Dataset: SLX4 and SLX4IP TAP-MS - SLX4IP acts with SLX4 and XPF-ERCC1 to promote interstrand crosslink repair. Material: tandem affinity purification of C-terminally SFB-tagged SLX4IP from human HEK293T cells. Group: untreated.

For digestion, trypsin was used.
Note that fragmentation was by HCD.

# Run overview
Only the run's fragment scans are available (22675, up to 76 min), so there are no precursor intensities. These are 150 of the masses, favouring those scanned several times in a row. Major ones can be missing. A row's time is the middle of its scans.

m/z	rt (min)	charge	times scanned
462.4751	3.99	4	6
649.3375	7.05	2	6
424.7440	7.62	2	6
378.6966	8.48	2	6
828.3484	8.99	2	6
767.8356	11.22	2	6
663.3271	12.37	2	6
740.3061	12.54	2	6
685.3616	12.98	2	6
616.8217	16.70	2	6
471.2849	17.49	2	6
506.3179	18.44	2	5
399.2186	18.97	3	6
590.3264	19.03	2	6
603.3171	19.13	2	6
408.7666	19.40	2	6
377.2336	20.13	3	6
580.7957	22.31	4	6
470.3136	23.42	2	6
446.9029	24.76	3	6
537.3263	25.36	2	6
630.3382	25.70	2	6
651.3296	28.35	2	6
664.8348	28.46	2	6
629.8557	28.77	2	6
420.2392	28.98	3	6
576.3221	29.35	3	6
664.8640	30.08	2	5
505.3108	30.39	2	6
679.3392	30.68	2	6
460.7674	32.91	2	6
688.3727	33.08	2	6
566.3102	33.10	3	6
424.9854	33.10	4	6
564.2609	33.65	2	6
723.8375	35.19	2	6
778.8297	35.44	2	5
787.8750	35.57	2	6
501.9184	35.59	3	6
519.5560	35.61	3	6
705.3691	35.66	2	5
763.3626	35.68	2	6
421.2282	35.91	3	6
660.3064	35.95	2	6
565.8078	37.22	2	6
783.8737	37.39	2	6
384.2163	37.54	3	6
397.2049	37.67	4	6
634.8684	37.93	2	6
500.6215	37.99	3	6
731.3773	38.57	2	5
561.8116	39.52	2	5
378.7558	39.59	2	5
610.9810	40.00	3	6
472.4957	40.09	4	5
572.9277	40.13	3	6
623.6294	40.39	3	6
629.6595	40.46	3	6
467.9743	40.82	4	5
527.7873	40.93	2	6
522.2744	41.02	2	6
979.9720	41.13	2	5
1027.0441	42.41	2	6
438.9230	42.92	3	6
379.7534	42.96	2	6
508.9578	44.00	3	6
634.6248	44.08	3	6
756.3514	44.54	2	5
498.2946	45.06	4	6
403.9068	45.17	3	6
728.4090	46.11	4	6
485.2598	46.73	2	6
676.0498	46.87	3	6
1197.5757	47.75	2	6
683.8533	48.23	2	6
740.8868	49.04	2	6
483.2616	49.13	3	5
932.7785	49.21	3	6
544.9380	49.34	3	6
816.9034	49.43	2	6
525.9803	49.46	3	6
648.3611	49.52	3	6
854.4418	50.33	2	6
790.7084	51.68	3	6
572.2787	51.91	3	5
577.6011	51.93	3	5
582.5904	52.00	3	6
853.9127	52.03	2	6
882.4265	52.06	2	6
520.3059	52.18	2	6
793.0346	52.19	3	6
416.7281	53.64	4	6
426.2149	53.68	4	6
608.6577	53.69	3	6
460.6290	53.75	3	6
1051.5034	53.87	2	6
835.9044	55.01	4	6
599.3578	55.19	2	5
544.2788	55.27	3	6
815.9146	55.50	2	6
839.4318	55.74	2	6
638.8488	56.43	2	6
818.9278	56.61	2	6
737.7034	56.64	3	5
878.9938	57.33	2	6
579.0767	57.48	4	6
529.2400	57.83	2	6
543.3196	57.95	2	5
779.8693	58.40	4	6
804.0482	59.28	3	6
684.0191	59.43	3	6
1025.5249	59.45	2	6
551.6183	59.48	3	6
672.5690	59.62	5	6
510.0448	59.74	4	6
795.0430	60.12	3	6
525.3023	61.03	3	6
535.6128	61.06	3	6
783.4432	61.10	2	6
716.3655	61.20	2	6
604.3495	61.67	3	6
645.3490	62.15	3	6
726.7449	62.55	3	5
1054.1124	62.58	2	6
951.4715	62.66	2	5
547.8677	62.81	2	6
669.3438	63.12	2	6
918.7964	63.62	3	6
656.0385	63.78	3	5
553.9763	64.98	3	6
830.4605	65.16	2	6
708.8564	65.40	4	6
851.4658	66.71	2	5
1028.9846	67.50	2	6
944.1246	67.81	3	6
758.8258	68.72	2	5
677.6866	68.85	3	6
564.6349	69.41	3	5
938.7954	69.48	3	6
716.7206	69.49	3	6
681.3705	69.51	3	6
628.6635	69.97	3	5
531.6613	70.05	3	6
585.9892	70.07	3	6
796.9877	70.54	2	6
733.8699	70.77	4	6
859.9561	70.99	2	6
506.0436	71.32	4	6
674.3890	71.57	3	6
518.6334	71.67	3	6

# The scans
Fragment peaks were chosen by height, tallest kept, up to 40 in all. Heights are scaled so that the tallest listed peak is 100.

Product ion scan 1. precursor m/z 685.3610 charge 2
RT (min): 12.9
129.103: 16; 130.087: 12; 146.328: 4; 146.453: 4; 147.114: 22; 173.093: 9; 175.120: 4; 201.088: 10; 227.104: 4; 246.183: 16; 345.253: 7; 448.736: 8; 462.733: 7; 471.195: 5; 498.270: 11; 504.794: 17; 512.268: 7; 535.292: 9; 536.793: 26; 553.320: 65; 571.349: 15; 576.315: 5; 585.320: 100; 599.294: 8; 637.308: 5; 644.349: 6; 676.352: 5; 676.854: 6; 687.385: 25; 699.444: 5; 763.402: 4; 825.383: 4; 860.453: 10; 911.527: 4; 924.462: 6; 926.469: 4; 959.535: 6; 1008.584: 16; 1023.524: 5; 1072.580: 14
Peak assignments: 147.11 y1, 246.18 y2, 345.25 y3, 571.35 y5, 699.44 y6, 1072.58 y9, 536.79 y9 2+, 585.32 y10 2+, 201.09 b2, 129.10 y1-H2O, 130.09 y1-NH3, 911.53 y8-CH4SO, 1008.58 y9-CH4SO, 504.79 y9-CH4SO 2+, 553.32 y10-CH4SO 2+, 576.32 y10-H2O 2+, 173.09 a2, 676.35 p-H2O 2+, 676.85 p-NH3 2+, 227.10 int PE, 471.20 int PPM[Oxidation]E, 599.29 int PPM[Oxidation]EK
ID: EAPPM[Oxidation]EKPEVVK - 0.99
Protein: Small ribosomal subunit protein uS19 (RPS15, P62841)

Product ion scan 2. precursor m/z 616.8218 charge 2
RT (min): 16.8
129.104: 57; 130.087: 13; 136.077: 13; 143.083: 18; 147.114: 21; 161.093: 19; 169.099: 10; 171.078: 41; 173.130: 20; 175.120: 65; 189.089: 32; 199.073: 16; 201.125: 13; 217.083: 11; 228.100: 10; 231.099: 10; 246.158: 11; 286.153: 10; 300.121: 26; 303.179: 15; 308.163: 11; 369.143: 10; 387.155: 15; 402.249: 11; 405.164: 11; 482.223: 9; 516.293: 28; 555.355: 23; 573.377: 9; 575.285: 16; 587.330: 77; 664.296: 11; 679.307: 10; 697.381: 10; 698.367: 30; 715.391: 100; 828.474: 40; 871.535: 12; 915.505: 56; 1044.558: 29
Peak assignments: 175.12 y1, 303.18 y2, 402.25 y3, 516.29 y4, 587.33 y5, 715.39 y6, 828.47 y7, 915.51 y8, 1044.56 y9, 189.09 b2, 405.16 b4, 286.15 y2-NH3, 698.37 y6-NH3, 171.08 b2-H2O, 300.12 b3-H2O, 387.16 b4-H2O, 161.09 a2, 173.13 int SL-CO, 199.07 int ES-H2O, 201.13 int SL, 217.08 int ES, 231.10 int TE
ID: STESLQANVQR - 0.99
Protein: Large ribosomal subunit protein eL13 (RPL13, P26373)

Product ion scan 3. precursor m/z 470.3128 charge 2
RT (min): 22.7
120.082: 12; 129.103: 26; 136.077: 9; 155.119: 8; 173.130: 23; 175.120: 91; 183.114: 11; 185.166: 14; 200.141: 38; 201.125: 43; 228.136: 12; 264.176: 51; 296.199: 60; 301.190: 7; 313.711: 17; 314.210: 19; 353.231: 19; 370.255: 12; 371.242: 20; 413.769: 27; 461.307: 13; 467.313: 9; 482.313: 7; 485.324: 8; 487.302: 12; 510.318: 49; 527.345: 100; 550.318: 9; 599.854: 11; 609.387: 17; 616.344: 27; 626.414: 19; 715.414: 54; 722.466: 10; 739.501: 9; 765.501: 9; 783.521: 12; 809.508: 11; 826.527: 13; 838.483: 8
Peak assignments: 175.12 y1, 527.35 y4, 264.18 y4 2+, 626.41 y5, 313.71 y5 2+, 739.50 y6, 370.26 y6 2+, 826.53 y7, 413.77 y7 2+, 201.13 b2, 314.21 b3, 765.50 b7, 510.32 y4-NH3, 609.39 y5-NH3, 722.47 y6-NH3, 809.51 y7-NH3, 183.11 b2-H2O, 296.20 b3-H2O, 173.13 a2, 461.31 p-H2O 2+, 353.23 int PVR
ID: LSIVPVRR - 0.99
Protein: Small ribosomal subunit protein uS5 (RPS2, P15880)

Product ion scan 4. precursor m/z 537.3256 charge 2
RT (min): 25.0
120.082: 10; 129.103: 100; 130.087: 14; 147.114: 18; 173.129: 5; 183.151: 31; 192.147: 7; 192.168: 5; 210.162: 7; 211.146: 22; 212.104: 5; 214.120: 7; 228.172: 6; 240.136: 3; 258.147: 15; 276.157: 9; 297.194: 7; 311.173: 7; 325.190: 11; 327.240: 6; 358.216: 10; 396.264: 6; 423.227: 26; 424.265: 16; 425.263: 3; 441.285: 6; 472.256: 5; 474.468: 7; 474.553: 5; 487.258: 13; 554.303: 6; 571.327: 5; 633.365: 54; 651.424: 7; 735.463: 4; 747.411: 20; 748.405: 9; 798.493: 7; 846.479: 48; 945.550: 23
Peak assignments: 147.11 y1, 276.16 y2, 423.23 y3, 633.37 y5, 747.41 y6, 846.48 y7, 945.55 y8, 228.17 b2, 327.24 b3, 441.29 b4, 651.42 b6, 798.49 b7, 129.10 y1-H2O, 130.09 y1-NH3, 258.15 y2-H2O, 210.16 b2-H2O, 211.15 b2-NH3, 212.10 int NP, 214.12 int VN, 311.17 int VNP, 325.19 int NPL, 358.22 int PLF, 472.26 int NPLF, 487.26 int PLFE, 120.08 imm(F)
ID: KVVNPLFEK - 0.99
Protein: Large ribosomal subunit protein eL8 (RPL7A, P62424)

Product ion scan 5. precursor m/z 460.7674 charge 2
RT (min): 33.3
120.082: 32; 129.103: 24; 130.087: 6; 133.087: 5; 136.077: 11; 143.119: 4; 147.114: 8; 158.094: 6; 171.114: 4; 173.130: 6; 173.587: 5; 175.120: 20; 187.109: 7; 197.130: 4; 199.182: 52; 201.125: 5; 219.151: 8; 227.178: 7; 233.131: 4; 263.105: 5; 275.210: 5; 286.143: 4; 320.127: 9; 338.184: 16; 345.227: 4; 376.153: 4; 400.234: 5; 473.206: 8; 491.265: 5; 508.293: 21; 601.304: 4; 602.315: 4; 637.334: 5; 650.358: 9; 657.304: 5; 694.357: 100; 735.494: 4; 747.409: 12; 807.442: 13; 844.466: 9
Peak assignments: 175.12 y1, 345.23 y3, 508.29 y4, 637.33 y5, 694.36 y6, 807.44 y7, 227.18 b2, 158.09 y1-NH3, 491.27 y4-NH3, 199.18 a2, 143.12 int IG-CO, 171.11 int IG, 136.08 imm(Y)
ID: LIGEYGLR - 0.99
Protein: Small ribosomal subunit protein uS4 (RPS9, P46781)

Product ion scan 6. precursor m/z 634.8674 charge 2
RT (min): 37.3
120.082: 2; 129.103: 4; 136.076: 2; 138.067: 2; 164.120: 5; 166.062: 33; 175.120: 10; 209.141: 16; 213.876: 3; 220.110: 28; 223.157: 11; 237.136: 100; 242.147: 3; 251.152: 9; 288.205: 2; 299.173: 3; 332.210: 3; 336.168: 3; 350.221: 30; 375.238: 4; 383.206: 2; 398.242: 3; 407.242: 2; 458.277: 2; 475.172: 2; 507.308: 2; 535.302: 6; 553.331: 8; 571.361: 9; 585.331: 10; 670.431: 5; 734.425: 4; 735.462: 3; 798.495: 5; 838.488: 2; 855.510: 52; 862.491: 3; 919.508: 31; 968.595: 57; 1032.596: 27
Peak assignments: 175.12 y1, 288.21 y2, 375.24 y3, 734.43 y6, 862.49 y7, 919.51 y8, 1032.60 y9, 585.33 y10 2+, 237.14 b2, 350.22 b3, 407.24 b4, 535.30 b5, 458.28 y4-CH4SO, 571.36 y5-CH4SO, 670.43 y6-CH4SO, 855.51 y8-CH4SO, 968.60 y9-CH4SO, 553.33 y10-CH4SO 2+, 332.21 b3-H2O, 209.14 a2, 507.31 a5, 223.16 int HI-CO, 251.15 int HI, 299.17 int IGQ, 398.24 int IGQV
ID: VHIGQVIM[Oxidation]SIR - 0.99
Protein: Large ribosomal subunit protein uL16 (RPL10, P27635) (or a close relative)

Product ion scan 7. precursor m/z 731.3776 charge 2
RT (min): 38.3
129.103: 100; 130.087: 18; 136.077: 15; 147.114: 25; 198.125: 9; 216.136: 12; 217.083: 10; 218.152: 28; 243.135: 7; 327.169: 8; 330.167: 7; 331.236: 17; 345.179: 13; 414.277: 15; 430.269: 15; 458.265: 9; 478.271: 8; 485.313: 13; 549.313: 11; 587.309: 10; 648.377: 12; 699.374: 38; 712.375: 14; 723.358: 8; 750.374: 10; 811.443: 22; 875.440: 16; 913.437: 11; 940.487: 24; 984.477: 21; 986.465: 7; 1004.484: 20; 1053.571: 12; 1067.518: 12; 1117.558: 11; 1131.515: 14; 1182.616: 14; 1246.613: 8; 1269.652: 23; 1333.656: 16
Peak assignments: 147.11 y1, 218.15 y2, 331.24 y3, 478.27 y4, 549.31 y5, 712.38 y6, 875.44 y7, 1004.48 y8, 1246.61 y10, 1333.66 y11, 216.14 b2, 345.18 b3, 458.27 b4, 587.31 b5, 750.37 b6, 913.44 b7, 984.48 b8, 1131.52 b9, 129.10 y1-H2O, 130.09 y1-NH3, 414.28 y4-CH4SO, 485.31 y5-CH4SO, 648.38 y6-CH4SO, 811.44 y7-CH4SO, 940.49 y8-CH4SO, 986.47 y8-H2O, 1053.57 y9-CH4SO, 1182.62 y10-CH4SO, 1269.65 y11-CH4SO, 198.13 b2-H2O, 327.17 b3-H2O, 1067.52 b9-CH4SO, 430.27 a4, 699.37 p-CH4SO 2+, 217.08 int SE, 243.14 int EI, 330.17 int SEI, 136.08 imm(Y)
ID: KSEIEYYAM[Oxidation]LAK - 0.99
Protein: Large ribosomal subunit protein eL30 (RPL30, P62888)

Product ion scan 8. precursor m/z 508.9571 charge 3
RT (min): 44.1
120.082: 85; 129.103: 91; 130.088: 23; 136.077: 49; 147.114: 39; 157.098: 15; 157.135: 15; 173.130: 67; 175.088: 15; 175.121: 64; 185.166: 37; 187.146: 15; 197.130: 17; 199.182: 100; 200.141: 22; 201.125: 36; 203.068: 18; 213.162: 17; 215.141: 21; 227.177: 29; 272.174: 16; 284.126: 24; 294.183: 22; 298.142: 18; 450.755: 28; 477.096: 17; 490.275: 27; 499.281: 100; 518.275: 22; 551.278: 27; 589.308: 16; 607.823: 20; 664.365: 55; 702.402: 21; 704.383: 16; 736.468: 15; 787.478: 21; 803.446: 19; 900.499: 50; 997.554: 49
Peak assignments: 147.11 y1, 294.18 y2, 518.28 y4, 702.40 y6, 803.45 y7, 900.50 y8, 450.76 y8 2+, 997.55 y9, 499.28 y9 2+, 227.18 b2, 129.10 y1-H2O, 130.09 y1-NH3, 490.28 y9-H2O 2+, 199.18 a2, 173.13 int IS-CO, 197.13 int VP, 201.13 int IS, 203.07 int DS, 120.08 imm(F)
ID: LLDSVPPTAISHFK - 0.99
Protein: Nucleolar RNA helicase 2 (DDX21, Q9NR30)

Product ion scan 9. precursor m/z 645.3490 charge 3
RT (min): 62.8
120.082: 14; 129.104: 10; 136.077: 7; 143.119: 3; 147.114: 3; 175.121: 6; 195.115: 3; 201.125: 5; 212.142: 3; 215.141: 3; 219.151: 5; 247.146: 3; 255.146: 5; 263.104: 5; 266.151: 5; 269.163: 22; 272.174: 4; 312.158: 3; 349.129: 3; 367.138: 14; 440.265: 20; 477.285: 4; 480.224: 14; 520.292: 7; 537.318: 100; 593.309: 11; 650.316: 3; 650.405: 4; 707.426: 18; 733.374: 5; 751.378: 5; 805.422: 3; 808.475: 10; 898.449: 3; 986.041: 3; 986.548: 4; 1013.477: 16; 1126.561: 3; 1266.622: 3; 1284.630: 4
Peak assignments: 175.12 y1, 272.17 y2, 440.27 y4, 537.32 y5, 269.16 y5 2+, 650.41 y6, 707.43 y7, 808.48 y8, 367.14 b3, 480.22 b4, 593.31 b5, 751.38 b7, 898.45 b8, 1013.48 b9, 1126.56 b10, 1284.63 b12, 255.15 y2-NH3, 520.29 y5-NH3, 349.13 b3-H2O, 733.37 b7-H2O, 1266.62 b12-H2O, 195.12 int PP, 215.14 int LT, 263.10 int FD, 266.15 int PPA, 120.08 imm(F)
ID: DNHLLGTFDLTGIPPAPR - 0.99
Protein: Endoplasmic reticulum chaperone BiP (HSPA5, P11021)

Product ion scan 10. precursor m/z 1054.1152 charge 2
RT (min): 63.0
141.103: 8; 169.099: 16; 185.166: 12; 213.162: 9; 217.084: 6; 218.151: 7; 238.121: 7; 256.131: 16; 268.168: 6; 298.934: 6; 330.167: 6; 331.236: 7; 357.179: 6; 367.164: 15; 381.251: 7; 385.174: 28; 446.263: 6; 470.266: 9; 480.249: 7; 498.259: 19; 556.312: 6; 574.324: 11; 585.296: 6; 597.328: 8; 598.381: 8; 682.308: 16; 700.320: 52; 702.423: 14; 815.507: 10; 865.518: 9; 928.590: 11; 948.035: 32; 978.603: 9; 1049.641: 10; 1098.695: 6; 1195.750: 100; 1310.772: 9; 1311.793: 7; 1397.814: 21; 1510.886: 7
Peak assignments: 218.15 y2, 331.24 y3, 446.26 y4, 574.32 y5, 702.42 y6, 815.51 y7, 928.59 y8, 1098.70 y10, 1195.75 y11, 598.38 y11 2+, 1310.77 y12, 1397.81 y13, 1510.89 y14, 948.04 y18 2+, 213.16 b2, 381.25 b4, 597.33 b6, 556.31 y5-H2O, 185.17 a2, 141.10 int PA-CO, 169.10 int PA, 217.08 int SE, 238.12 int PAS-H2O, 256.13 int PAS, 268.17 int PGL, 330.17 int SEL, 357.18 int QDL, 385.17 int PASE, 498.26 int PASEL, 585.30 int PASELS
ID: VLPASELSDPGLLLKQDLAK - 0.99
Protein: Protein SLX4IP (SLX4IP, Q5VYV7)

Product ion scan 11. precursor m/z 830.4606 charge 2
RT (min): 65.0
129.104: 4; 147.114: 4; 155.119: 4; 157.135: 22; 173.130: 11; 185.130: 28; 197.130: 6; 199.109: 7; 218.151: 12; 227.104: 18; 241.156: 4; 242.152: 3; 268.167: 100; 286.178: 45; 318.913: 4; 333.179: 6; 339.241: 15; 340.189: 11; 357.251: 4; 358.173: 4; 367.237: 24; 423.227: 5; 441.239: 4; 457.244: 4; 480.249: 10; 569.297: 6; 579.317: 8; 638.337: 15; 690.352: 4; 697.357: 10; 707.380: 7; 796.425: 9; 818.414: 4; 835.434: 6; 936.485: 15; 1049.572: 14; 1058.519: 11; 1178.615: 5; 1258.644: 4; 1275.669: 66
Peak assignments: 147.11 y1, 218.15 y2, 333.18 y3, 480.25 y4, 579.32 y5, 707.38 y6, 835.43 y7, 936.49 y8, 1049.57 y9, 1178.62 y10, 1275.67 y11, 638.34 y11 2+, 185.13 b2, 286.18 b3, 129.10 y1-H2O, 690.35 y6-NH3, 818.41 y7-NH3, 1258.64 y11-NH3, 268.17 b3-H2O, 367.24 b4-H2O, 157.14 a2, 197.13 int VP, 199.11 int PE-CO, 227.10 int PE, 340.19 int PEL, 358.17 int TQQ, 441.24 int PELT, 457.24 int TQQV, 569.30 int PELTQ, 697.36 int PELTQQ
ID: ALTVPELTQQVFDAK - 0.99
Protein: Tubulin beta chain (TUBB, P07437)

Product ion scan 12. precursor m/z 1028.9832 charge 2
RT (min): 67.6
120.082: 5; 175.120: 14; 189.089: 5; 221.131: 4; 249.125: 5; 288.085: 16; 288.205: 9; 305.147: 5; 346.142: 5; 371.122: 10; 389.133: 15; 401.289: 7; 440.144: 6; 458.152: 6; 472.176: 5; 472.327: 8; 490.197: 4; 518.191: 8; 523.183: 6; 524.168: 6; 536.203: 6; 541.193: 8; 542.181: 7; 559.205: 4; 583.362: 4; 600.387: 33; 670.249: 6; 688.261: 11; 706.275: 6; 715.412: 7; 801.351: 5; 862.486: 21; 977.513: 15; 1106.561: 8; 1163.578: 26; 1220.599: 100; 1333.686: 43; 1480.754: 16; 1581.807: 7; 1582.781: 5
Peak assignments: 175.12 y1, 288.21 y2, 401.29 y3, 472.33 y4, 600.39 y5, 715.41 y6, 862.49 y7, 977.51 y8, 1106.56 y9, 1163.58 y10, 1220.60 y11, 1333.69 y12, 1480.75 y13, 1581.81 y14, 189.09 b2, 583.36 y5-NH3, 458.15 b5-H2O, 559.21 b6-H2O, 706.28 b7-H2O, 221.13 int TF-CO, 249.13 int TF, 288.09 int N[Deamidated]GD, 389.13 int TN[Deamidated]GD, 120.08 imm(F)
ID: STN[Deamidated]GDTFLGGEDFDQALLR - 0.95
Protein: Stress-70 protein, mitochondrial (HSPA9, P38646)

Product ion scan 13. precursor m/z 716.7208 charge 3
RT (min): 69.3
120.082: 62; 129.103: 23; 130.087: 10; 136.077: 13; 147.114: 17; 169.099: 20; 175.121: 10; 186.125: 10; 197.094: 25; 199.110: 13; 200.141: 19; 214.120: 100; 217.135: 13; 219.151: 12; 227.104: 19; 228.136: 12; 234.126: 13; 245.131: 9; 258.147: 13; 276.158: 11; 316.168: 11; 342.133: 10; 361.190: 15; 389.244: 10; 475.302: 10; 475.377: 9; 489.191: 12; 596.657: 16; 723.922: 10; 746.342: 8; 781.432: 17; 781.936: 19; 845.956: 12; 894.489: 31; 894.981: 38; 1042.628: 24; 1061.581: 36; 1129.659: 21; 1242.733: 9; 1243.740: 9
Peak assignments: 147.11 y1, 276.16 y2, 389.24 y3, 1042.63 y9, 1129.66 y10, 1242.73 y11, 723.92 y13 2+, 781.43 y14 2+, 845.96 y15 2+, 894.49 y16 2+, 596.66 y16 3+, 214.12 b2, 361.19 b3, 129.10 y1-H2O, 130.09 y1-NH3, 258.15 y2-H2O, 197.09 b2-NH3, 186.13 a2, 199.11 int PE-CO, 217.14 int FP-CO, 227.10 int PE, 245.13 int FP, 342.13 int PEN[Deamidated], 120.08 imm(F), 781.94 y14 2+ isotope, 1243.74 y11 isotope
ID: VNFPEN[Deamidated]GFLSPDKLSLLEK - 0.98
Protein: DnaJ homolog subfamily A member 1 (DNAJA1, P31689)

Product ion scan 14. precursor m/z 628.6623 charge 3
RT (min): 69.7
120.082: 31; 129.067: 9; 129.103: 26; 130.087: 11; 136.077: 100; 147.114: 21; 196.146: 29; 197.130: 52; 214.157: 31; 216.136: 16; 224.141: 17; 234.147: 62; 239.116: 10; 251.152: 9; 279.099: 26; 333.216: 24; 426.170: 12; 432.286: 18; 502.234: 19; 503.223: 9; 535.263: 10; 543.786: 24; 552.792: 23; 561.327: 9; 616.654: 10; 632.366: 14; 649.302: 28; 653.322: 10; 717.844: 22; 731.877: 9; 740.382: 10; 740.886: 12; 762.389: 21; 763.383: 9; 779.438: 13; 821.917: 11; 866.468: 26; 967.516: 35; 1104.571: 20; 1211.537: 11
Peak assignments: 147.11 y1, 234.15 y2, 333.22 y3, 432.29 y4, 561.33 y5, 632.37 y6, 779.44 y7, 866.47 y8, 967.52 y9, 1104.57 y10, 552.79 y10 2+, 740.38 y13 2+, 821.92 y14 2+, 129.10 y1-H2O, 130.09 y1-NH3, 216.14 y2-H2O, 543.79 y10-H2O 2+, 731.88 y13-NH3 2+, 224.14 b2-H2O, 502.23 b4-H2O, 649.30 b5-H2O, 762.39 b6-H2O, 653.32 b11-H2O 2+, 717.84 b12-H2O 2+, 214.16 a2, 239.12 int HT, 251.15 int IH, 279.10 int YD, 426.17 int YDF, 120.08 imm(F), 136.08 imm(Y), 740.89 y13 2+ isotope
ID: QLYDFIHTSFAEVVSK - 0.99
Protein: DNA repair endonuclease XPF (ERCC4, Q92889)

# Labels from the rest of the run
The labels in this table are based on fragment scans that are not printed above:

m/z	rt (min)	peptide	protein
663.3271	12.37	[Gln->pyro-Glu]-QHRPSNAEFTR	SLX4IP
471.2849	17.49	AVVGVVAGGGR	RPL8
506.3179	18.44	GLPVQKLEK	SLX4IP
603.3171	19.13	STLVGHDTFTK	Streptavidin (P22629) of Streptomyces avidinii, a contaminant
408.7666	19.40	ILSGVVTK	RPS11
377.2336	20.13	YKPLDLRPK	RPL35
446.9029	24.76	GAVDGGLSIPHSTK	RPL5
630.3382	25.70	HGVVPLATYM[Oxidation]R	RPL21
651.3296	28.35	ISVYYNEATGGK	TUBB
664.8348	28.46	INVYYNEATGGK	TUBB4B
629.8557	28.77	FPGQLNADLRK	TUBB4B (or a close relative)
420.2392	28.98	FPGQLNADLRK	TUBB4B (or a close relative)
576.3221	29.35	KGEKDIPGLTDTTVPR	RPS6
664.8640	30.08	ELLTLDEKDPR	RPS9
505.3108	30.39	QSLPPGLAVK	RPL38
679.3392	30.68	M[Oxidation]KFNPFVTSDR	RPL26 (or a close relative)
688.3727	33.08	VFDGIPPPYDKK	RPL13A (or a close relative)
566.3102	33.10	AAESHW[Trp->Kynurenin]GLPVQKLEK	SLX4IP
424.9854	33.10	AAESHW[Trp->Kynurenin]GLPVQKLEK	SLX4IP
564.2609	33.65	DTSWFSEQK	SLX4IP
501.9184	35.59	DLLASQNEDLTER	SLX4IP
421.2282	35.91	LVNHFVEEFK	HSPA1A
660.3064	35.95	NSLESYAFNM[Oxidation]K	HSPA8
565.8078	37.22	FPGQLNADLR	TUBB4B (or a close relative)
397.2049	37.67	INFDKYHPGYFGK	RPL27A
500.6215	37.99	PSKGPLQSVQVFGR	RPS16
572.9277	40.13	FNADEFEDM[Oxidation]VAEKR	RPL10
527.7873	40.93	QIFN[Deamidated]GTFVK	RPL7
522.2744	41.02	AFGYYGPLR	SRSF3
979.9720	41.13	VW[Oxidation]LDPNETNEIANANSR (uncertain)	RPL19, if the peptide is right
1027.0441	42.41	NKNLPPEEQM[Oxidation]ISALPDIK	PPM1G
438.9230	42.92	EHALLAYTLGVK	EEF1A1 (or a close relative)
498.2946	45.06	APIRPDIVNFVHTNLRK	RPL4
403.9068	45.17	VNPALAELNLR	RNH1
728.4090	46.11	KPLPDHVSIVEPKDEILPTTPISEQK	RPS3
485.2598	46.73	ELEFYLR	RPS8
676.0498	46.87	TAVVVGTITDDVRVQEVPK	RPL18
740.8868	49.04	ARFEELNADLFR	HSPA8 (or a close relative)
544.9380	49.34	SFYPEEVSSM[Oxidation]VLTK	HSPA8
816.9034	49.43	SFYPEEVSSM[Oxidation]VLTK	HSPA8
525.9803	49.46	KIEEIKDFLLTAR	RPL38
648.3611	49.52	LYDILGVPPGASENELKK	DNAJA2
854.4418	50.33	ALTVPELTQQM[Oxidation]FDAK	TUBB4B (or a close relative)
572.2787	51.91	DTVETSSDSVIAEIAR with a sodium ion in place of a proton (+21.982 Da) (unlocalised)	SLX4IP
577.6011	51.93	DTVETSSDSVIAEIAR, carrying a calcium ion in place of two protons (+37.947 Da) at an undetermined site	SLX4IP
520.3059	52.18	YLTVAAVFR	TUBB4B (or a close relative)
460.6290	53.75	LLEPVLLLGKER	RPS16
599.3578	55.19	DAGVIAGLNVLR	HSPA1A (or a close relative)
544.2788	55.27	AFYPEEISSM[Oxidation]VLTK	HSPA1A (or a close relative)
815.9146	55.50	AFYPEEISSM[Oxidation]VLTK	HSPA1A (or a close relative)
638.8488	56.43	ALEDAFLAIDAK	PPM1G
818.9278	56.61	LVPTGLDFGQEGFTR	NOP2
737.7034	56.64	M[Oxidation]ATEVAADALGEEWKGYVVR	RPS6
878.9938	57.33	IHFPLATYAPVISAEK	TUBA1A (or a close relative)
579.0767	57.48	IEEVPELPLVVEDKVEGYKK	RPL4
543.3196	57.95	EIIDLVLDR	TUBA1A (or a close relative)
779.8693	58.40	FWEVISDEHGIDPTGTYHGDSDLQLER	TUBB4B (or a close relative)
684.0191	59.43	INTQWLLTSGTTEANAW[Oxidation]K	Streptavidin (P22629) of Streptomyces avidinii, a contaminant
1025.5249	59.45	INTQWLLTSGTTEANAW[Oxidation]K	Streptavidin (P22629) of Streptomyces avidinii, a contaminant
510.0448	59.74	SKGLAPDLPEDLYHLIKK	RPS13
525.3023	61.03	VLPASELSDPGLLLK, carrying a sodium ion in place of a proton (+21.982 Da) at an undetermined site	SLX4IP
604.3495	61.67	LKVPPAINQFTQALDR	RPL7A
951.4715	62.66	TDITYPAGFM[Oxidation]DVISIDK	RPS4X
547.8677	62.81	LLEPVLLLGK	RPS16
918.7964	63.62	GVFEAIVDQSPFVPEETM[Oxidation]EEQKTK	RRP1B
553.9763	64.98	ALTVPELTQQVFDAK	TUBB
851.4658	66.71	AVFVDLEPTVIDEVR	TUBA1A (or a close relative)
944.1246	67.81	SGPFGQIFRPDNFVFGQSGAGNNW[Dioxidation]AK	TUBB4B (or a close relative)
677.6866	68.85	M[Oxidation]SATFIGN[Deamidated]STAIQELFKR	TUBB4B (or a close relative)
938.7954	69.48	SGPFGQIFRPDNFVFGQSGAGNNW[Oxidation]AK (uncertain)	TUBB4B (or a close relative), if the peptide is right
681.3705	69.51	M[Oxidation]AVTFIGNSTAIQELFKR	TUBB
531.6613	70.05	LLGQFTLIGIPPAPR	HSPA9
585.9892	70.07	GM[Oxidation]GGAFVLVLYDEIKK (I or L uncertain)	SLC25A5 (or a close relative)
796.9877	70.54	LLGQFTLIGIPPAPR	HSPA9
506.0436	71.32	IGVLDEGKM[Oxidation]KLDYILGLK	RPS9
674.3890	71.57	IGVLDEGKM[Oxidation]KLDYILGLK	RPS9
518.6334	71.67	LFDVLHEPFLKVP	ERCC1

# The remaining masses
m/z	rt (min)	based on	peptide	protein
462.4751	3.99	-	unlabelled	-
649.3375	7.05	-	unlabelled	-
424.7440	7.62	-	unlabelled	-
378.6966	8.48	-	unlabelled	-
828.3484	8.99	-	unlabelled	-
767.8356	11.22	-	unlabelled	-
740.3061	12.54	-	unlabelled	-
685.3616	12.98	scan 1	EAPPM[Oxidation]EKPEVVK	RPS15
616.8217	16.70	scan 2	STESLQANVQR	RPL13
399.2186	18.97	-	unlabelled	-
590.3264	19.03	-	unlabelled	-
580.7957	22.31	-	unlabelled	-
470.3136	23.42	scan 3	LSIVPVRR	RPS2
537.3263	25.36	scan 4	KVVNPLFEK	RPL7A
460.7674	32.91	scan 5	LIGEYGLR	RPS9
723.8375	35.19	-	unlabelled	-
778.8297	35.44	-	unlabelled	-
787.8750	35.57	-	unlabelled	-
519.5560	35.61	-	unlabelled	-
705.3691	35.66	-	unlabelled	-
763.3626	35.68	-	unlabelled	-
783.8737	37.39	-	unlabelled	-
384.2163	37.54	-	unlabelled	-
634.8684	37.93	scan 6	VHIGQVIM[Oxidation]SIR	RPL10 (or a close relative)
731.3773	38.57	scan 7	KSEIEYYAM[Oxidation]LAK	RPL30
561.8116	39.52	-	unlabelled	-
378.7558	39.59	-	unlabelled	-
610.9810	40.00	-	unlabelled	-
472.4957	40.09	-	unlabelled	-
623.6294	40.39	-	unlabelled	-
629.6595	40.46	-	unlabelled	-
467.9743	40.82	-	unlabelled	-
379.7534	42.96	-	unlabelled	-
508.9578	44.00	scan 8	LLDSVPPTAISHFK	DDX21
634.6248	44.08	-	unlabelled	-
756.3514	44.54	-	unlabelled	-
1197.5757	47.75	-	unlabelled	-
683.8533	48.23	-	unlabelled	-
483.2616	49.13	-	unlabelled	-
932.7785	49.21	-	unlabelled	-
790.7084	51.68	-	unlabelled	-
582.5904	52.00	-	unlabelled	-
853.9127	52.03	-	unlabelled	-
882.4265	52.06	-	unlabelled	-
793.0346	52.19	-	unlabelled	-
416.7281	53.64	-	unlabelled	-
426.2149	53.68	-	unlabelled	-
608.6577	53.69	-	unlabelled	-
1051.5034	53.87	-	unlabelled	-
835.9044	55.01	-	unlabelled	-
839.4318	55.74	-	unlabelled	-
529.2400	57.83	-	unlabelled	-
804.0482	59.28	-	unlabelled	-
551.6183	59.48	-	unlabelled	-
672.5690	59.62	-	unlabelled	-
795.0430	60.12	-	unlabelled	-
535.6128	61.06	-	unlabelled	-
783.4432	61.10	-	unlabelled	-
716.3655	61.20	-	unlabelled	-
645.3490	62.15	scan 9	DNHLLGTFDLTGIPPAPR	HSPA5
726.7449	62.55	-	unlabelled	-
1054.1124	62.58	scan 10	VLPASELSDPGLLLKQDLAK	SLX4IP
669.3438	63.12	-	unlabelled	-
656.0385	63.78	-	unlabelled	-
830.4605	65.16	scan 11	ALTVPELTQQVFDAK	TUBB
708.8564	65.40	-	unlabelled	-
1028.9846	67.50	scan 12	STN[Deamidated]GDTFLGGEDFDQALLR	HSPA9
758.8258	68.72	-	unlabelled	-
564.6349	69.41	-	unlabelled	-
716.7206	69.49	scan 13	VNFPEN[Deamidated]GFLSPDKLSLLEK	DNAJA1
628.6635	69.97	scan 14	QLYDFIHTSFAEVVSK	ERCC4
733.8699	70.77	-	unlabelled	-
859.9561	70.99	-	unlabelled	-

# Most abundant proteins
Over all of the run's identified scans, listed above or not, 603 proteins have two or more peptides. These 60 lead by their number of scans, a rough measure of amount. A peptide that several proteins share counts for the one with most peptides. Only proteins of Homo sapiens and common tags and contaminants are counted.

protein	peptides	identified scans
Protein SLX4IP (SLX4IP, Q5VYV7)	68	1182
Tubulin beta-4B chain (TUBB4B, P68371)	36	354
Heat shock cognate 71 kDa protein (HSPA8, P11142)	39	213
Tubulin alpha-1A chain (TUBA1A, Q71U36) (or a close relative)	28	168
Protein phosphatase 1G (PPM1G, O15355)	25	160
Heat shock 70 kDa protein 1A (HSPA1A, P0DMV8)	32	137
Endoplasmic reticulum chaperone BiP (HSPA5, P11021)	43	132
Small ribosomal subunit protein uS4 (RPS9, P46781)	23	116
DNA damage-binding protein 1 (DDB1, Q16531)	41	112
Small ribosomal subunit protein eS4, X isoform (RPS4X, P62701)	27	111
Nucleolin (NCL, P19338)	40	108
DNA repair endonuclease XPF (ERCC4, Q92889)	40	106
Large ribosomal subunit protein uL4 (RPL4, P36578)	31	102
Serine protease 1 (PRSS1, P00760, Bos taurus), a common contaminant	15	97
Heterogeneous nuclear ribonucleoprotein U (HNRNPU, Q00839)	32	95
Tubulin beta chain (TUBB, P07437)	6	94
Small ribosomal subunit protein uS3 (RPS3, P23396)	24	92
Stress-70 protein, mitochondrial (HSPA9, P38646)	32	89
ATP-dependent RNA helicase A (DHX9, Q08211)	38	86
Large ribosomal subunit protein uL3 (RPL3, P39023)	23	86
Small ribosomal subunit protein uS15 (RPS13, P62277)	15	83
Small ribosomal subunit protein eS1 (RPS3A, P61247)	26	82
Small ribosomal subunit protein uS9 (RPS16, P62249)	15	82
Streptavidin (P22629, Streptomyces avidinii), a common contaminant	7	82
Small ribosomal subunit protein eS6 (RPS6, P62753)	16	79
Small ribosomal subunit protein uS13 (RPS18, P62269)	17	78
X-ray repair cross-complementing protein 6 (XRCC6, P12956)	27	76
Large ribosomal subunit protein eL8 (RPL7A, P62424)	21	74
Elongation factor 1-alpha 1 (EEF1A1, P68104) (or a close relative)	20	72
Small ribosomal subunit protein eS8 (RPS8, P62241)	14	71
ADP/ATP translocase 2 (SLC25A5, P05141)	19	69
DNA excision repair protein ERCC-1 (ERCC1, P07992)	13	68
Large ribosomal subunit protein uL30 (RPL7, P18124)	18	67
Keratin, type II cytoskeletal 1 (KRT1, P04264), a common contaminant	31	63
Nucleolar RNA helicase 2 (DDX21, Q9NR30)	29	61
Histone H1.2 (H1-2, P16403)	19	61
Large ribosomal subunit protein uL13 (RPL13A, P40429)	17	59
Small ribosomal subunit protein uS5 (RPS2, P15880)	13	59
Large ribosomal subunit protein uL22 (RPL17, P18621)	15	58
Large ribosomal subunit protein eL6 (RPL6, Q02878)	21	57
Small ribosomal subunit protein uS8 (RPS15A, P62244)	11	57
Elongation factor Tu, mitochondrial (TUFM, P49411)	21	56
Large ribosomal subunit protein uL16 (RPL10, P27635)	10	55
X-ray repair cross-complementing protein 5 (XRCC5, P13010)	27	54
Large ribosomal subunit protein eL13 (RPL13, P26373)	16	50
Large ribosomal subunit protein eL27 (RPL27, P61353)	10	50
Large ribosomal subunit protein eL21 (RPL21, P46778)	10	50
Ubiquitin carboxyl-terminal hydrolase 9X (USP9X, Q93008)	30	49
Structure-specific endonuclease subunit SLX4 (SLX4, Q8IY92)	27	49
Y-box-binding protein 1 (YBX1, P67809)	14	48
Large ribosomal subunit protein uL24 (RPL26, P61254)	13	48
Large ribosomal subunit protein eL31 (RPL31, P62899)	10	48
Small ribosomal subunit protein uS17 (RPS11, P62280)	17	47
Heterogeneous nuclear ribonucleoprotein M (HNRNPM, P52272)	26	46
Large ribosomal subunit protein uL1 (RPL10A, P62906)	14	45
Nucleophosmin (NPM1, P06748)	20	44
Large ribosomal subunit protein uL14 (RPL23, P62829)	10	44
Endoribonuclease Dicer (DICER1, Q9UPY3)	30	42
Insulin receptor substrate 4 (IRS4, O14654)	21	42
DnaJ homolog subfamily A member 1 (DNAJA1, P31689)	14	42